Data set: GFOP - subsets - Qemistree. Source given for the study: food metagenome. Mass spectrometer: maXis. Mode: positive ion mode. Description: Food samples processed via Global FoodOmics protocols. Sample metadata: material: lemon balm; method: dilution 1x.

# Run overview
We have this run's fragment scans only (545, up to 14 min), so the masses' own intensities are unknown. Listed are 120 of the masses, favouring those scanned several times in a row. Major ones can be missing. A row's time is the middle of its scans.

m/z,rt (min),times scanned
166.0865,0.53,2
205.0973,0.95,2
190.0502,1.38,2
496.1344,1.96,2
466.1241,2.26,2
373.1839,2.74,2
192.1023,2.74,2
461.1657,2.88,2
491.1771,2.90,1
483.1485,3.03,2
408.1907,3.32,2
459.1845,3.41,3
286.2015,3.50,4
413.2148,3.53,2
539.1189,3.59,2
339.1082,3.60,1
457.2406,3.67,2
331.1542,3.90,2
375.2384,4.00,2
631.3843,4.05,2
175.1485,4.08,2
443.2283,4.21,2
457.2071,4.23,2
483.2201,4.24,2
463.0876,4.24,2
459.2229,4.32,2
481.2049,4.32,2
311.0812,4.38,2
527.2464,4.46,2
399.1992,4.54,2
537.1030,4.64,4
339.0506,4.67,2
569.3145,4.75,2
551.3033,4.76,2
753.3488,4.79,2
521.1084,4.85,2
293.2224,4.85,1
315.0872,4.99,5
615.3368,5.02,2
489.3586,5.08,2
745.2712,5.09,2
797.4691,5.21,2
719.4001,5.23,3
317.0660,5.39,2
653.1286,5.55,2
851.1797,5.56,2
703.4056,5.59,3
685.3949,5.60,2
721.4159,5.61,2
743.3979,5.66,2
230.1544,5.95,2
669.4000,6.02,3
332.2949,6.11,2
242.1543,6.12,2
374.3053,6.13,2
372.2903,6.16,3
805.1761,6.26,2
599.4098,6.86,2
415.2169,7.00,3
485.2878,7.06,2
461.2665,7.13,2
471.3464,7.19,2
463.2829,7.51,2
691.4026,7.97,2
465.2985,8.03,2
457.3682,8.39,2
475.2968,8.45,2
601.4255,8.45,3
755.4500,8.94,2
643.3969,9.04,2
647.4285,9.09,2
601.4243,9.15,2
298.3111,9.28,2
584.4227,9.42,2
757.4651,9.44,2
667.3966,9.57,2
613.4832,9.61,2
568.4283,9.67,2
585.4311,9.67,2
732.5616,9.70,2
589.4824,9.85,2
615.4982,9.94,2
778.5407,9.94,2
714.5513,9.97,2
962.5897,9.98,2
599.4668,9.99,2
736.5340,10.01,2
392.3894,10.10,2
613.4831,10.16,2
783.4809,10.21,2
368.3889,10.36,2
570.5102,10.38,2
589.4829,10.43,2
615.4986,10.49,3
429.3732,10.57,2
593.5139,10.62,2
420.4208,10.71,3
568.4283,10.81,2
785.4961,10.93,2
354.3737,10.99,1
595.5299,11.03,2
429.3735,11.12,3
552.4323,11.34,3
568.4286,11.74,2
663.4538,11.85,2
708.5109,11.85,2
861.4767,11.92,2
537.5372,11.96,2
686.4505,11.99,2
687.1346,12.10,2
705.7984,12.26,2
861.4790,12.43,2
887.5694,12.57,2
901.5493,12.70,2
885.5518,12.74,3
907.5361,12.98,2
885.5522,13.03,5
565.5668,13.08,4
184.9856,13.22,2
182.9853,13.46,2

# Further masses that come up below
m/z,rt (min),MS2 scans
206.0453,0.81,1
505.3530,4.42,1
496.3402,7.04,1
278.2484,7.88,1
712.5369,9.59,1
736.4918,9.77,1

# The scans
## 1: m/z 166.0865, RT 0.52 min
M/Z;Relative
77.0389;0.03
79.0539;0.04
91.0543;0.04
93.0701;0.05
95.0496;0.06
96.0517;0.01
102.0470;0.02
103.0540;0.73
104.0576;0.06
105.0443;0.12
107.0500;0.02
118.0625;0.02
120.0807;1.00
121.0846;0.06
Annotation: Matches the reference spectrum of Phenylalanine. Formula C9H11NO2, ion [M+H]+, structure c1ccccc1CC(N)C(=O)O. Class: Carboxylic acids and derivatives.
Peak assignments:
  120.0807 C8H10N+ phenylalanine immonium
  103.0540 C8H7+
  95.0496 C6H7O+
  93.0701 C7H9+
  91.0543 C7H7+ benzyl/tropylium
  79.0539 C6H7+

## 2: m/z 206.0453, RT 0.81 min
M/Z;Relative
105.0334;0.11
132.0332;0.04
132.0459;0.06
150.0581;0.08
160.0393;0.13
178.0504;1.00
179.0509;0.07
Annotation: [M+H]+ of C10H7NO4; best candidate, uncertain: xanthurenic acid, O=C(O)c1cc(O)c2cccc(O)c2n1. (p = 0.66). Likely class: Quinolines and derivatives.
Peak assignments:
  178.0504 C9H8NO3+
  160.0393 C9H6NO2+
  105.0334 C7H5O+
Possible structures for C10H7NO4 [M+H]+ (probability):
  xanthurenic acid, O=C(O)c1cc(O)c2cccc(O)c2n1 0.66
  6-hydroxykynurenic acid, O=C(O)c1cc(=O)c2cc(O)ccc2[nH]1 0.04
  other 0.30

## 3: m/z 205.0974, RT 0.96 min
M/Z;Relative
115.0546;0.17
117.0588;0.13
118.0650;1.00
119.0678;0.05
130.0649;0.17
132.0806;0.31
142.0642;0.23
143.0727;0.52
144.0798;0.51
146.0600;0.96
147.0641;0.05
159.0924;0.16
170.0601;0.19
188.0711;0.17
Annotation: C11H12N2O2, seen as [M+H]+. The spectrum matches Tryptophan, c1cccc2c(CC(N)C(=O)O)c[nH]c12 (MSI level 2). Belongs to Indoles and derivatives.
Peak assignments:
  188.0711 C11H10NO2+
  170.0601 C11H8NO+
  159.0924 C10H11N2+ tryptophan immonium
  146.0600 C9H8NO+
  144.0798 C10H10N+
  143.0727 C10H9N+•
  142.0642 C10H8N+
  132.0806 C9H10N+
  130.0649 C9H8N+ indolylmethyl (quinolinium)
  118.0650 C8H8N+
  115.0546 C9H7+

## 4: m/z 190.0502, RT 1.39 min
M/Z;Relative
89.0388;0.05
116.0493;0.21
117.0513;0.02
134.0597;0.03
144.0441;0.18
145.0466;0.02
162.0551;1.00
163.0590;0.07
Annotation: C10H7NO3, seen as [M+H]+. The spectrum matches Kynurenic acid, O=C(O)c1cc(=O)c2ccccc2[nH]1 (MSI level 2). Could also be 1-oxo-1,2-dihydroisoquinoline-3-carboxylic acid (O=C(O)c1cc2ccccc2c(=O)[nH]1). Compound class: Quinolines and derivatives.
Peak assignments:
  162.0551 C9H8NO2+
  144.0441 C9H6NO+
  134.0597 C8H8NO+
  116.0493 C8H6N+
  89.0388 C7H5+

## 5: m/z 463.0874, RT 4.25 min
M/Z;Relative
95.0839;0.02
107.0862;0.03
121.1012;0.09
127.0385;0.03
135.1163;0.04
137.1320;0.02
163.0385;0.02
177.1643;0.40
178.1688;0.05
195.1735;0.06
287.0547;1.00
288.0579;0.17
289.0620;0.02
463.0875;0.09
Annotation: Likely Luteolin 7-glucuronide, O=C(O)C1OC(Oc2cc(O)c3c(=O)cc(-c4ccc(O)c(O)c4)oc3c2)C(O)C(O)C1O or a close isomer (C21H18O12, [M+H]+). (p = 0.76). Likely class: Flavonoids.
Peak assignments:
  463.0875 C21H19O12+ (precursor)
  287.0547 C15H11O6+
  121.1012 C9H13+

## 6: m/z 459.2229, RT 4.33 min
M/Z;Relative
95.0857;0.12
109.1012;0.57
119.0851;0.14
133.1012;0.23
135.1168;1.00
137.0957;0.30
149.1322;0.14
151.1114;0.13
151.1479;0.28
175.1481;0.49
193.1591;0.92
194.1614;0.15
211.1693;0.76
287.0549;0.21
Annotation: Tentatively CC1=CC(=O)CC(C)(C)C1CCC(C)OC1OC(COC(=O)CC(=O)O)C(O)C(O)C1O or a related isomer (C22H34O10, [M+H]+). (p = 0.68). Likely class: Fatty Acyls.
Peak assignments:
  211.1693 C13H23O2+
  193.1591 C13H21O+
  175.1481 C13H19+
  151.1479 C11H19+
  151.1114 C10H15O+
  149.1322 C11H17+
  137.0957 C9H13O+
  135.1168 C10H15+
  133.1012 C10H13+
  119.0851 C9H11+
  109.1012 C8H13+
  95.0857 C7H11+

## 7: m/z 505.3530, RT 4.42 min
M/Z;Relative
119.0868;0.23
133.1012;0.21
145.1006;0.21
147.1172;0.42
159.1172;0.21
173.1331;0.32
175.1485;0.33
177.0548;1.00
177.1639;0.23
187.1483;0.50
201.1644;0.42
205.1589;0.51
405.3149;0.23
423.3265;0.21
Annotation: Tentatively Myrianthic acid, CC1CCC2(C(=O)O)CCC3(C)C(=CCC4C5(C)CC(O)C(O)C(C)(CO)C5CCC43C)C2C1(C)O or a related isomer (C30H48O6, [M+H]+). (p = 0.65).
Peak assignments:
  423.3265 C29H43O2+
  405.3149 C29H41O+
  205.1589 C14H21O+
  201.1644 C15H21+
  187.1483 C14H19+
  177.1639 C13H21+
  177.0548 C10H9O3+
  175.1485 C13H19+
  173.1331 C13H17+
  159.1172 C12H15+
  147.1172 C11H15+
  145.1006 C11H13+
  133.1012 C10H13+
Possible structures for C30H48O6 [M+H]+ (probability):
  Myrianthic acid, CC1CCC2(C(=O)O)CCC3(C)C(=CCC4C5(C)CC(O)C(O)C(C)(CO)C5CCC43C)C2C1(C)O 0.16
  Arjungenin, CC1(C)CCC2(C(=O)O)CCC3(C)C(=CCC4C5(C)CC(O)C(O)C(C)(CO)C5CCC43C)C2C1O 0.13
  other 0.71

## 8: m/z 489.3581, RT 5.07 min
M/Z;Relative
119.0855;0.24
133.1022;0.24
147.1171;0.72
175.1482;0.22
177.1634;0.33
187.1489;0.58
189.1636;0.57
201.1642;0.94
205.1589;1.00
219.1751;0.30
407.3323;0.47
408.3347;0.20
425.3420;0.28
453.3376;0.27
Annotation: Putatively euscaphic acid (C30H48O5, [M+H]+): CC1CCC2(C(=O)O)CCC3(C)C(=CCC4C5(C)CC(O)C(O)C(C)(C)C5CCC43C)C2C1(C)O The spectrum does not separate it from arjunic acid (CC1(C)CCC2(C(=O)O)CCC3(C)C(=CCC4C5(C)CC(O)C(O)C(C)(C)C5CCC43C)C2C1O). Belongs to Prenol lipids.
Peak assignments:
  453.3376 C30H45O3+
  425.3420 C29H45O2+
  219.1751 C15H23O+
  205.1589 C14H21O+
  201.1642 C15H21+
  189.1636 C14H21+
  187.1489 C14H19+
  177.1634 C13H21+
  175.1482 C13H19+
  147.1171 C11H15+
  119.0855 C9H11+

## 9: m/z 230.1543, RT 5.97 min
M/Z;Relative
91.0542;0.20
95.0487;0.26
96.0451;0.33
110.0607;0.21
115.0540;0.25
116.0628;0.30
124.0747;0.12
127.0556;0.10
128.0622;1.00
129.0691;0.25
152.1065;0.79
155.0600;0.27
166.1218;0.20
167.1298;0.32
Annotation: Probably FA 11:6 amide of isobutylamine, C15H19NO, as [M+H]+. (p = 0.78).
Peak assignments:
  166.1218 C10H16NO+
  152.1065 C9H14NO+
  129.0691 C10H9+
  128.0622 C10H8+•
  124.0747 C7H10NO+
  116.0628 C9H8+•
  115.0540 C9H7+
  110.0607 C6H8NO+
  96.0451 C5H6NO+
  95.0487 C6H7O+
  91.0542 C7H7+

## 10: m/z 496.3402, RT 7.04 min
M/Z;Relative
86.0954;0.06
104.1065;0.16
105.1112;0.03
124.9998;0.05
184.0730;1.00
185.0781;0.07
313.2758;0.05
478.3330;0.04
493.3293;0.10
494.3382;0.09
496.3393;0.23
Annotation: [M+H]+ of LPC 16:0, C24H50NO7P (rule-based lipid annotation). Branching and the place of the chain on the backbone are not determined.
Peak assignments:
  496.3393 C24H51NO7P+ (precursor)
  184.0730 C5H15NO4P+
  124.9998 C2H6O4P+
  104.1065 C5H14NO+
  86.0954 C5H12N+

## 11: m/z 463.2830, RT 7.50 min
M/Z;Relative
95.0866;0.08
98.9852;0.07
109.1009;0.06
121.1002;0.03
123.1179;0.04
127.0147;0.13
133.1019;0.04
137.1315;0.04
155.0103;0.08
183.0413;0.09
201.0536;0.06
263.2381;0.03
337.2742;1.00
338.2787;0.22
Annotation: Tentatively CCCCCC=CCC=CCCCCCCCC(=O)OCC(O)COP(=O)(O)OCC or a related isomer (C23H43O7P, [M+H]+). (p = 0.53). Likely class: Glycerophospholipids.
Peak assignments:
  337.2742 C21H37O3+
  201.0536 C12H9O3+
  183.0413 C5H12O5P+
  155.0103 C3H8O5P+
  137.1315 C10H17+
  127.0147 C2H8O4P+
  109.1009 C8H13+
Possible structures for C23H43O7P [M+H]+ (probability):
  CCCCCC=CCC=CCCCCCCCC(=O)OCC(O)COP(=O)(O)OCC 0.41
  CCCCCC=CCC=CCCCCCCCC(=O)OC(CO)COP(=O)(O)OCC (in silico) 0.05
  other 0.54

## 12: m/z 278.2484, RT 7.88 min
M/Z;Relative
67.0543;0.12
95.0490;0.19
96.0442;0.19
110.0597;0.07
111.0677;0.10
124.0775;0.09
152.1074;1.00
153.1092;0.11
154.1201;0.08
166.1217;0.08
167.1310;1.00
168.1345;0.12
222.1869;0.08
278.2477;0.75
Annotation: Tentatively the lipid FA 14:3 amide of isobutylamine (C18H31NO, [M+H]+). (p = 0.70).
Peak assignments:
  278.2477 C18H32NO+ (precursor)
  166.1217 C10H16NO+
  152.1074 C9H14NO+
  110.0597 C6H8NO+
  96.0442 C5H6NO+
  95.0490 C6H7O+
  67.0543 C5H7+

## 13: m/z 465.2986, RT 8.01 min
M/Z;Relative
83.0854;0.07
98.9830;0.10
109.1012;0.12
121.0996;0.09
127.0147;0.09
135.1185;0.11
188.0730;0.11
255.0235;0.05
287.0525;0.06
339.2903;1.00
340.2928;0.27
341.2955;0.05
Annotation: Tentatively CCCCCCCCC=CCCCCCCCC(=O)OCC(O)COP(=O)(O)OCC or a related isomer (C23H45O7P, [M+H]+). (p = 0.51). Likely class: Glycerophospholipids. Another ion of the same compound would help confirm this.
Peak assignments:
  339.2903 C21H39O3+
  127.0147 C2H8O4P+
  109.1012 C8H13+
  83.0854 C6H11+

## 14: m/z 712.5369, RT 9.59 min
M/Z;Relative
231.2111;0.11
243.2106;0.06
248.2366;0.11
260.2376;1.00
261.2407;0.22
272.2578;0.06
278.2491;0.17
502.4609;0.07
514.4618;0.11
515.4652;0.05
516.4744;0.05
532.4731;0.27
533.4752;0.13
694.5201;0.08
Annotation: Tentatively the lipid HexCer 34:3;O3 (C40H73NO9, [M+H]+). (p = 0.60).
Peak assignments:
  532.4731 C34H62NO3+
  514.4618 C34H60NO2+
  502.4609 C33H60NO2+
  272.2578 C16H34NO2+
  260.2376 C18H30N+
  248.2366 C17H30N+
  243.2106 C18H27+
  231.2111 C17H27+

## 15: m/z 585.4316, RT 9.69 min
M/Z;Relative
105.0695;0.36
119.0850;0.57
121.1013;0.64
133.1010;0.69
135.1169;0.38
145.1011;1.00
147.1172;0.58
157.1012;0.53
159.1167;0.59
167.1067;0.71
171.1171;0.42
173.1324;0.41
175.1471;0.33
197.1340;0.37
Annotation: [M+H]+ of Antheraxanthin (C40H56O3); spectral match. C(=CC=C(C)C=CC=C(C)C=CC1=C(C)CC(O)CC1(C)C)C=C(C)C=CC=C(C)C=CC12OC1(C)CC(O)CC2(C)C. (Lipids and lipid-like molecules / Prenol lipids).
Peak assignments:
  175.1471 C13H19+
  173.1324 C13H17+
  171.1171 C13H15+
  159.1167 C12H15+
  157.1012 C12H13+
  147.1172 C11H15+
  145.1011 C11H13+
  135.1169 C10H15+
  133.1010 C10H13+
  121.1013 C9H13+
  119.0850 C9H11+
  105.0695 C8H9+

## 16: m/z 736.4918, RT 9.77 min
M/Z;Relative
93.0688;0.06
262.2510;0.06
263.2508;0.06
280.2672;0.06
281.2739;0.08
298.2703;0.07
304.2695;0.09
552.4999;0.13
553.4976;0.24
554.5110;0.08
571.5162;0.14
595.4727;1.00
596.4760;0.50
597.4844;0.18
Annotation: Level 3: PE 36:6 | C41H70NO8P | [M+H]+.
Peak assignments:
  595.4727 C39H63O4+
  553.4976 C38H65O2+
  552.4999 C34H66NO4+

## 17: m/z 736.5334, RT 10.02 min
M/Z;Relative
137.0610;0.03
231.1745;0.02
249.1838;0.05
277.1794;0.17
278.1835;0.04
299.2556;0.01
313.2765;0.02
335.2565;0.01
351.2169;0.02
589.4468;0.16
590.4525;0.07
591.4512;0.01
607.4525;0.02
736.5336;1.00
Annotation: Tentatively the lipid HexCer 34:2;O3 (C40H75NO9, [M+Na]+). Another ion of the same compound would help confirm this. (p = 0.81).
Peak assignments:
  736.5336 C40H75NNaO9+ (precursor)
  607.4525 C34H64NaO7+
  351.2169 C20H31O5+
  335.2565 C19H36NaO3+
  277.1794 C17H25O3+
  231.1745 C16H23O+

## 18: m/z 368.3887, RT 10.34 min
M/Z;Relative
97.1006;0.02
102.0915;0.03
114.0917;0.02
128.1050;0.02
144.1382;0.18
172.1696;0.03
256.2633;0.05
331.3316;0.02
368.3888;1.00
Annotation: Tentatively 14-methyl-N-octylpentadecanamide, CCCCCCCCNC(=O)CCCCCCCCCCCCC(C)C or a related isomer (C24H49NO, [M+H]+). (p = 0.51).
Peak assignments:
  368.3888 C24H50NO+ (precursor)
  256.2633 C16H34NO+
  172.1696 C10H22NO+
  144.1382 C8H18NO+
  114.0917 C6H12NO+
  102.0915 C5H12NO+
  97.1006 C7H13+

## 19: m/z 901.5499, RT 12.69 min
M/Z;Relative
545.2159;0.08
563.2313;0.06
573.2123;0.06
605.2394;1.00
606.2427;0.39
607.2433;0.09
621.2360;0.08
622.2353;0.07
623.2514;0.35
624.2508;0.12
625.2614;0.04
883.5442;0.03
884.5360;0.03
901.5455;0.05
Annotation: Tentatively C=Cc1c(C)c2cc3nc(c4c5[nH]c(cc6nc(cc1[nH]2)C(C=O)=C6CC)c(C)c5C(=O)C4(O)C(=O)OC)C(CCC(=O)OCC=C(C)CCCC(C)CCCC(C)CCCC(C)C)C3C or a related isomer (C55H72N4O7, [M+H]+). (p = 0.52). Likely class: Tetrapyrroles and derivatives.
Peak assignments:
  901.5455 C55H73N4O7+ (precursor)
  623.2514 C35H35N4O7+
  621.2360 C35H33N4O7+
  605.2394 C35H33N4O6+
  573.2123 C34H29N4O5+

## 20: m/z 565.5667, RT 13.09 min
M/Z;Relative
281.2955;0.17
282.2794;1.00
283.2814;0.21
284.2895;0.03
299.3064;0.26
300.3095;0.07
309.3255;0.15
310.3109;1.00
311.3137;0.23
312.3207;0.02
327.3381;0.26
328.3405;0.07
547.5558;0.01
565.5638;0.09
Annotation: Tentatively N-[2-(hexadecanoylamino)ethyl]octadecanamide, CCCCCCCCCCCCCCCCCC(=O)NCCNC(=O)CCCCCCCCCCCCCCC or a related isomer (C36H72N2O2, [M+H]+). (p = 0.64). Likely class: Fatty Acyls.
Peak assignments:
  565.5638 C36H73N2O2+ (precursor)
  310.3109 C20H40NO+
  309.3255 C20H41N2+
  299.3064 C18H39N2O+
  282.2794 C18H36NO+
  281.2955 C18H37N2+

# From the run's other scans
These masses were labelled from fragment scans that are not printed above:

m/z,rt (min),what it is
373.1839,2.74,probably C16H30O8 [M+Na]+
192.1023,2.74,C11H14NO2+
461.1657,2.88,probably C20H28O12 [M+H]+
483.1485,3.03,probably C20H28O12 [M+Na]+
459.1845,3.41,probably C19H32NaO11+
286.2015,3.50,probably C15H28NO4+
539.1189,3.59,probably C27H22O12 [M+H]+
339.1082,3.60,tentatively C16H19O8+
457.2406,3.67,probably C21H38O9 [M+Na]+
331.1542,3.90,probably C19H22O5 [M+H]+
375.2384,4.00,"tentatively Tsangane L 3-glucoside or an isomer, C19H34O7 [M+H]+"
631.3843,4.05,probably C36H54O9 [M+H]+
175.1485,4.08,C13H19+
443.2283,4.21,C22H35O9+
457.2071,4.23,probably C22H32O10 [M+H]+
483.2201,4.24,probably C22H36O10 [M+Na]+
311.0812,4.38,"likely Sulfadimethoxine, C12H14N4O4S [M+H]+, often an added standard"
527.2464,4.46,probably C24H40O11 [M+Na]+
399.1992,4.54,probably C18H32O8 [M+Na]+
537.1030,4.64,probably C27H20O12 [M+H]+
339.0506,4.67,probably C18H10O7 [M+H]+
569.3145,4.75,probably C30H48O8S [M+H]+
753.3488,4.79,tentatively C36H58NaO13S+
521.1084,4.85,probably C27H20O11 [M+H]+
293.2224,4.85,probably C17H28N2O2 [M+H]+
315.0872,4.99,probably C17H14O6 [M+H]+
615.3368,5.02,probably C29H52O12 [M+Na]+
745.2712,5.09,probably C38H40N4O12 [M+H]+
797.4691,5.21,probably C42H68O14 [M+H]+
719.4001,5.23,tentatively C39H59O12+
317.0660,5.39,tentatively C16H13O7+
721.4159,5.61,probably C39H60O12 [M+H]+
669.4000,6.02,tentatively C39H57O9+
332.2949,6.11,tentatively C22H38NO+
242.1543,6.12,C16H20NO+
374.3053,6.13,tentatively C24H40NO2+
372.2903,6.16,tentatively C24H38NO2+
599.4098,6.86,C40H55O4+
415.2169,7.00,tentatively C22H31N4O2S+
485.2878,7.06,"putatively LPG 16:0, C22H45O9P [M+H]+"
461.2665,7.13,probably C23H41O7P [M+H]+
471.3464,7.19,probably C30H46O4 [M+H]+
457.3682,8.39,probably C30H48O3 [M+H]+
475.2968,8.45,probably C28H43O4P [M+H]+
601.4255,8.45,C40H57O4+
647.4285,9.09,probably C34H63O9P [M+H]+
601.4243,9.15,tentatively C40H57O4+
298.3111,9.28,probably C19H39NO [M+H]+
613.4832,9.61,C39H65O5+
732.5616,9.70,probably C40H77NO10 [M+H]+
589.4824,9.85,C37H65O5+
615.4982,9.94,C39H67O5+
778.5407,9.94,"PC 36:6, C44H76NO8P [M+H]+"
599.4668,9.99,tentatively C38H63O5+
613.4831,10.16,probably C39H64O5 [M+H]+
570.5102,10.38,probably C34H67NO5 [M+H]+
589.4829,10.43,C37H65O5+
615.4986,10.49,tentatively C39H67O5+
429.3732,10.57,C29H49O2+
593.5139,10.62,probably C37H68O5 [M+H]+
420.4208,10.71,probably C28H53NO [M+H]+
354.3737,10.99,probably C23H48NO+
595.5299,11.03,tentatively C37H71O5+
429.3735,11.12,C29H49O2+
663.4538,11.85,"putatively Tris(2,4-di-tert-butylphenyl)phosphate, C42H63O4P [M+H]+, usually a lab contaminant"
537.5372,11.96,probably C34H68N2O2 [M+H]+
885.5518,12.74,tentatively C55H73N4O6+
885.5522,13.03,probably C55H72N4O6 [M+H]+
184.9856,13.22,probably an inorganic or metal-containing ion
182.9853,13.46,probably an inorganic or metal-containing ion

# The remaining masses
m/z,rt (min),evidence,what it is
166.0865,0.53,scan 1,"putatively Phenylalanine, C9H11NO2 [M+H]+"
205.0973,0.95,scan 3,"putatively Tryptophan, C11H12N2O2 [M+H]+"
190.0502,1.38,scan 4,"putatively Kynurenic acid or an isomer, C10H7NO3 [M+H]+"
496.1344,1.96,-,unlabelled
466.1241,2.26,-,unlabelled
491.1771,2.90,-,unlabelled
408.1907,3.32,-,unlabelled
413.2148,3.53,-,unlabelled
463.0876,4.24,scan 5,"likely Luteolin 7-glucuronide or an isomer, C21H18O12 [M+H]+"
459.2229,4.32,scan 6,"tentatively CC1=CC(=O)CC(C)(C)C1CCC(C)OC1OC(COC(=O)CC(=O)O)C(O)C(O)C1O or an isomer, C22H34O10 [M+H]+"
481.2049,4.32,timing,probably [M+Na]+ of the molecule that gives 459.2229 (C22H34O10)
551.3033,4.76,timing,probably [M+H-H2O]+ of the molecule that gives 569.3145 (C30H48O8S)
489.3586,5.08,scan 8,"putatively euscaphic acid or an isomer, C30H48O5 [M+H]+"
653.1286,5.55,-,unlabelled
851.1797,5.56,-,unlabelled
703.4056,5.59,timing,probably [M+H-H2O]+ of the molecule that gives 721.4159 (C39H60O12)
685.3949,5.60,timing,probably [M+H-2H2O]+ of the molecule that gives 721.4159 (C39H60O12)
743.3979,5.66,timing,probably [M+Na]+ of the molecule that gives 721.4159 (C39H60O12)
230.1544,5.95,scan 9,"likely FA 11:6 amide of isobutylamine, C15H19NO [M+H]+"
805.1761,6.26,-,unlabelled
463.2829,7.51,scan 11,"tentatively CCCCCC=CCC=CCCCCCCCC(=O)OCC(O)COP(=O)(O)OCC or an isomer, C23H43O7P [M+H]+"
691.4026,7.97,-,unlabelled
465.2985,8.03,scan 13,"tentatively CCCCCCCCC=CCCCCCCCC(=O)OCC(O)COP(=O)(O)OCC or an isomer, C23H45O7P [M+H]+"
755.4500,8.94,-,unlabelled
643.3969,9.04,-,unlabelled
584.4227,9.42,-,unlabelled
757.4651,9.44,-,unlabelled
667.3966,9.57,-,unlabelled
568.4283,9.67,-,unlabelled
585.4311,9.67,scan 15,"putatively Antheraxanthin, C40H56O3 [M+H]+"
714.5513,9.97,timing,probably [M+H]+ of the molecule that gives 736.5340 (tentatively HexCer 34:2;O3)
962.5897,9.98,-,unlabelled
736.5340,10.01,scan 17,"tentatively HexCer 34:2;O3, C40H75NO9 [M+Na]+"
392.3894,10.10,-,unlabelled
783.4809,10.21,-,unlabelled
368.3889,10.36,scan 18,"tentatively 14-methyl-N-octylpentadecanamide or an isomer, C24H49NO [M+H]+"
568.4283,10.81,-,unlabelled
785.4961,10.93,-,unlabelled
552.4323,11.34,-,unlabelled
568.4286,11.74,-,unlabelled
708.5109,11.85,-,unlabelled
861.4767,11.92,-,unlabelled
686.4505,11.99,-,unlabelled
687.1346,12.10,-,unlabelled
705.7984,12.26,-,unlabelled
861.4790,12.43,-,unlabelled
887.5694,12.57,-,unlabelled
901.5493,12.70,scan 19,"tentatively C=Cc1c(C)c2cc3nc(c4c5[nH]c(cc6nc(cc1[nH]2)C(C=O)=C6CC)c(C)c5C(=O)C4(O)C(=O)OC)C(CCC(=O)OCC=C(C)CCCC(C)CCCC(C)CCCC(C)C)C3C or an isomer, C55H72N4O7 [M+H]+"
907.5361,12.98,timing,probably [M+Na]+ of the molecule that gives 885.5522 (C55H72N4O6)
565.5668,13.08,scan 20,"tentatively N-[2-(hexadecanoylamino)ethyl]octadecanamide or an isomer, C36H72N2O2 [M+H]+, usually a lab contaminant"
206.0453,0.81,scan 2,"tentatively xanthurenic acid, C10H7NO4 [M+H]+"
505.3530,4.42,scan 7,"tentatively Myrianthic acid or an isomer, C30H48O6 [M+H]+"
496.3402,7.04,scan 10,"LPC 16:0, C24H50NO7P [M+H]+"
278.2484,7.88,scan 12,"tentatively FA 14:3 amide of isobutylamine, C18H31NO [M+H]+"
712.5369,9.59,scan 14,"tentatively HexCer 34:3;O3, C40H73NO9 [M+H]+"
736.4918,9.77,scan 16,"PE 36:6, C41H70NO8P [M+H]+"

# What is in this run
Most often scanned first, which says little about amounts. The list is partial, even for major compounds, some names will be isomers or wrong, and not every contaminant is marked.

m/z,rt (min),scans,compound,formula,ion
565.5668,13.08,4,"tentatively N-[2-(hexadecanoylamino)ethyl]octadecanamide or an isomer, usually a lab contaminant",C36H72N2O2,[M+H]+
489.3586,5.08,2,putatively euscaphic acid or an isomer,C30H48O5,[M+H]+
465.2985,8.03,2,tentatively CCCCCCCCC=CCCCCCCCC(=O)OCC(O)COP(=O)(O)OCC or an isomer,C23H45O7P,[M+H]+
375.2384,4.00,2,tentatively Tsangane L 3-glucoside or an isomer,C19H34O7,[M+H]+
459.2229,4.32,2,tentatively CC1=CC(=O)CC(C)(C)C1CCC(C)OC1OC(COC(=O)CC(=O)O)C(O)C(O)C1O or an isomer,C22H34O10,[M+H]+
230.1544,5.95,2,likely FA 11:6 amide of isobutylamine,C15H19NO,[M+H]+
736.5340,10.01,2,tentatively HexCer 34:2;O3,C40H75NO9,[M+Na]+
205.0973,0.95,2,putatively Tryptophan,C11H12N2O2,[M+H]+
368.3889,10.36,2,tentatively 14-methyl-N-octylpentadecanamide or an isomer,C24H49NO,[M+H]+
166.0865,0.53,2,putatively Phenylalanine,C9H11NO2,[M+H]+
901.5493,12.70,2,tentatively C=Cc1c(C)c2cc3nc(c4c5[nH]c(cc6nc(cc1[nH]2)C(C=O)=C6CC)c(C)c5C(=O)C4(O)C(=O)OC)C(CCC(=O)OCC=C(C)CCCC(C)CCCC(C)CCCC(C)C)C3C or an isomer,C55H72N4O7,[M+H]+
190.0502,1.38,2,putatively Kynurenic acid or an isomer,C10H7NO3,[M+H]+
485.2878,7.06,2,putatively LPG 16:0,C22H45O9P,[M+H]+
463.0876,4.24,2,likely Luteolin 7-glucuronide or an isomer,C21H18O12,[M+H]+
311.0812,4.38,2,"likely Sulfadimethoxine, often an added standard",C12H14N4O4S,[M+H]+
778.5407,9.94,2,PC 36:6,C44H76NO8P,[M+H]+
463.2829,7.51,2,tentatively CCCCCC=CCC=CCCCCCCCC(=O)OCC(O)COP(=O)(O)OCC or an isomer,C23H43O7P,[M+H]+
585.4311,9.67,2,putatively Antheraxanthin,C40H56O3,[M+H]+
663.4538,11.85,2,"putatively Tris(2,4-di-tert-butylphenyl)phosphate, usually a lab contaminant",C42H63O4P,[M+H]+
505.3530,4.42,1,tentatively Myrianthic acid or an isomer,C30H48O6,[M+H]+
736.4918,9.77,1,PE 36:6,C41H70NO8P,[M+H]+
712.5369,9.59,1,tentatively HexCer 34:3;O3,C40H73NO9,[M+H]+
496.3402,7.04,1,LPC 16:0,C24H50NO7P,[M+H]+
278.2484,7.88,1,tentatively FA 14:3 amide of isobutylamine,C18H31NO,[M+H]+
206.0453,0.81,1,tentatively xanthurenic acid,C10H7NO4,[M+H]+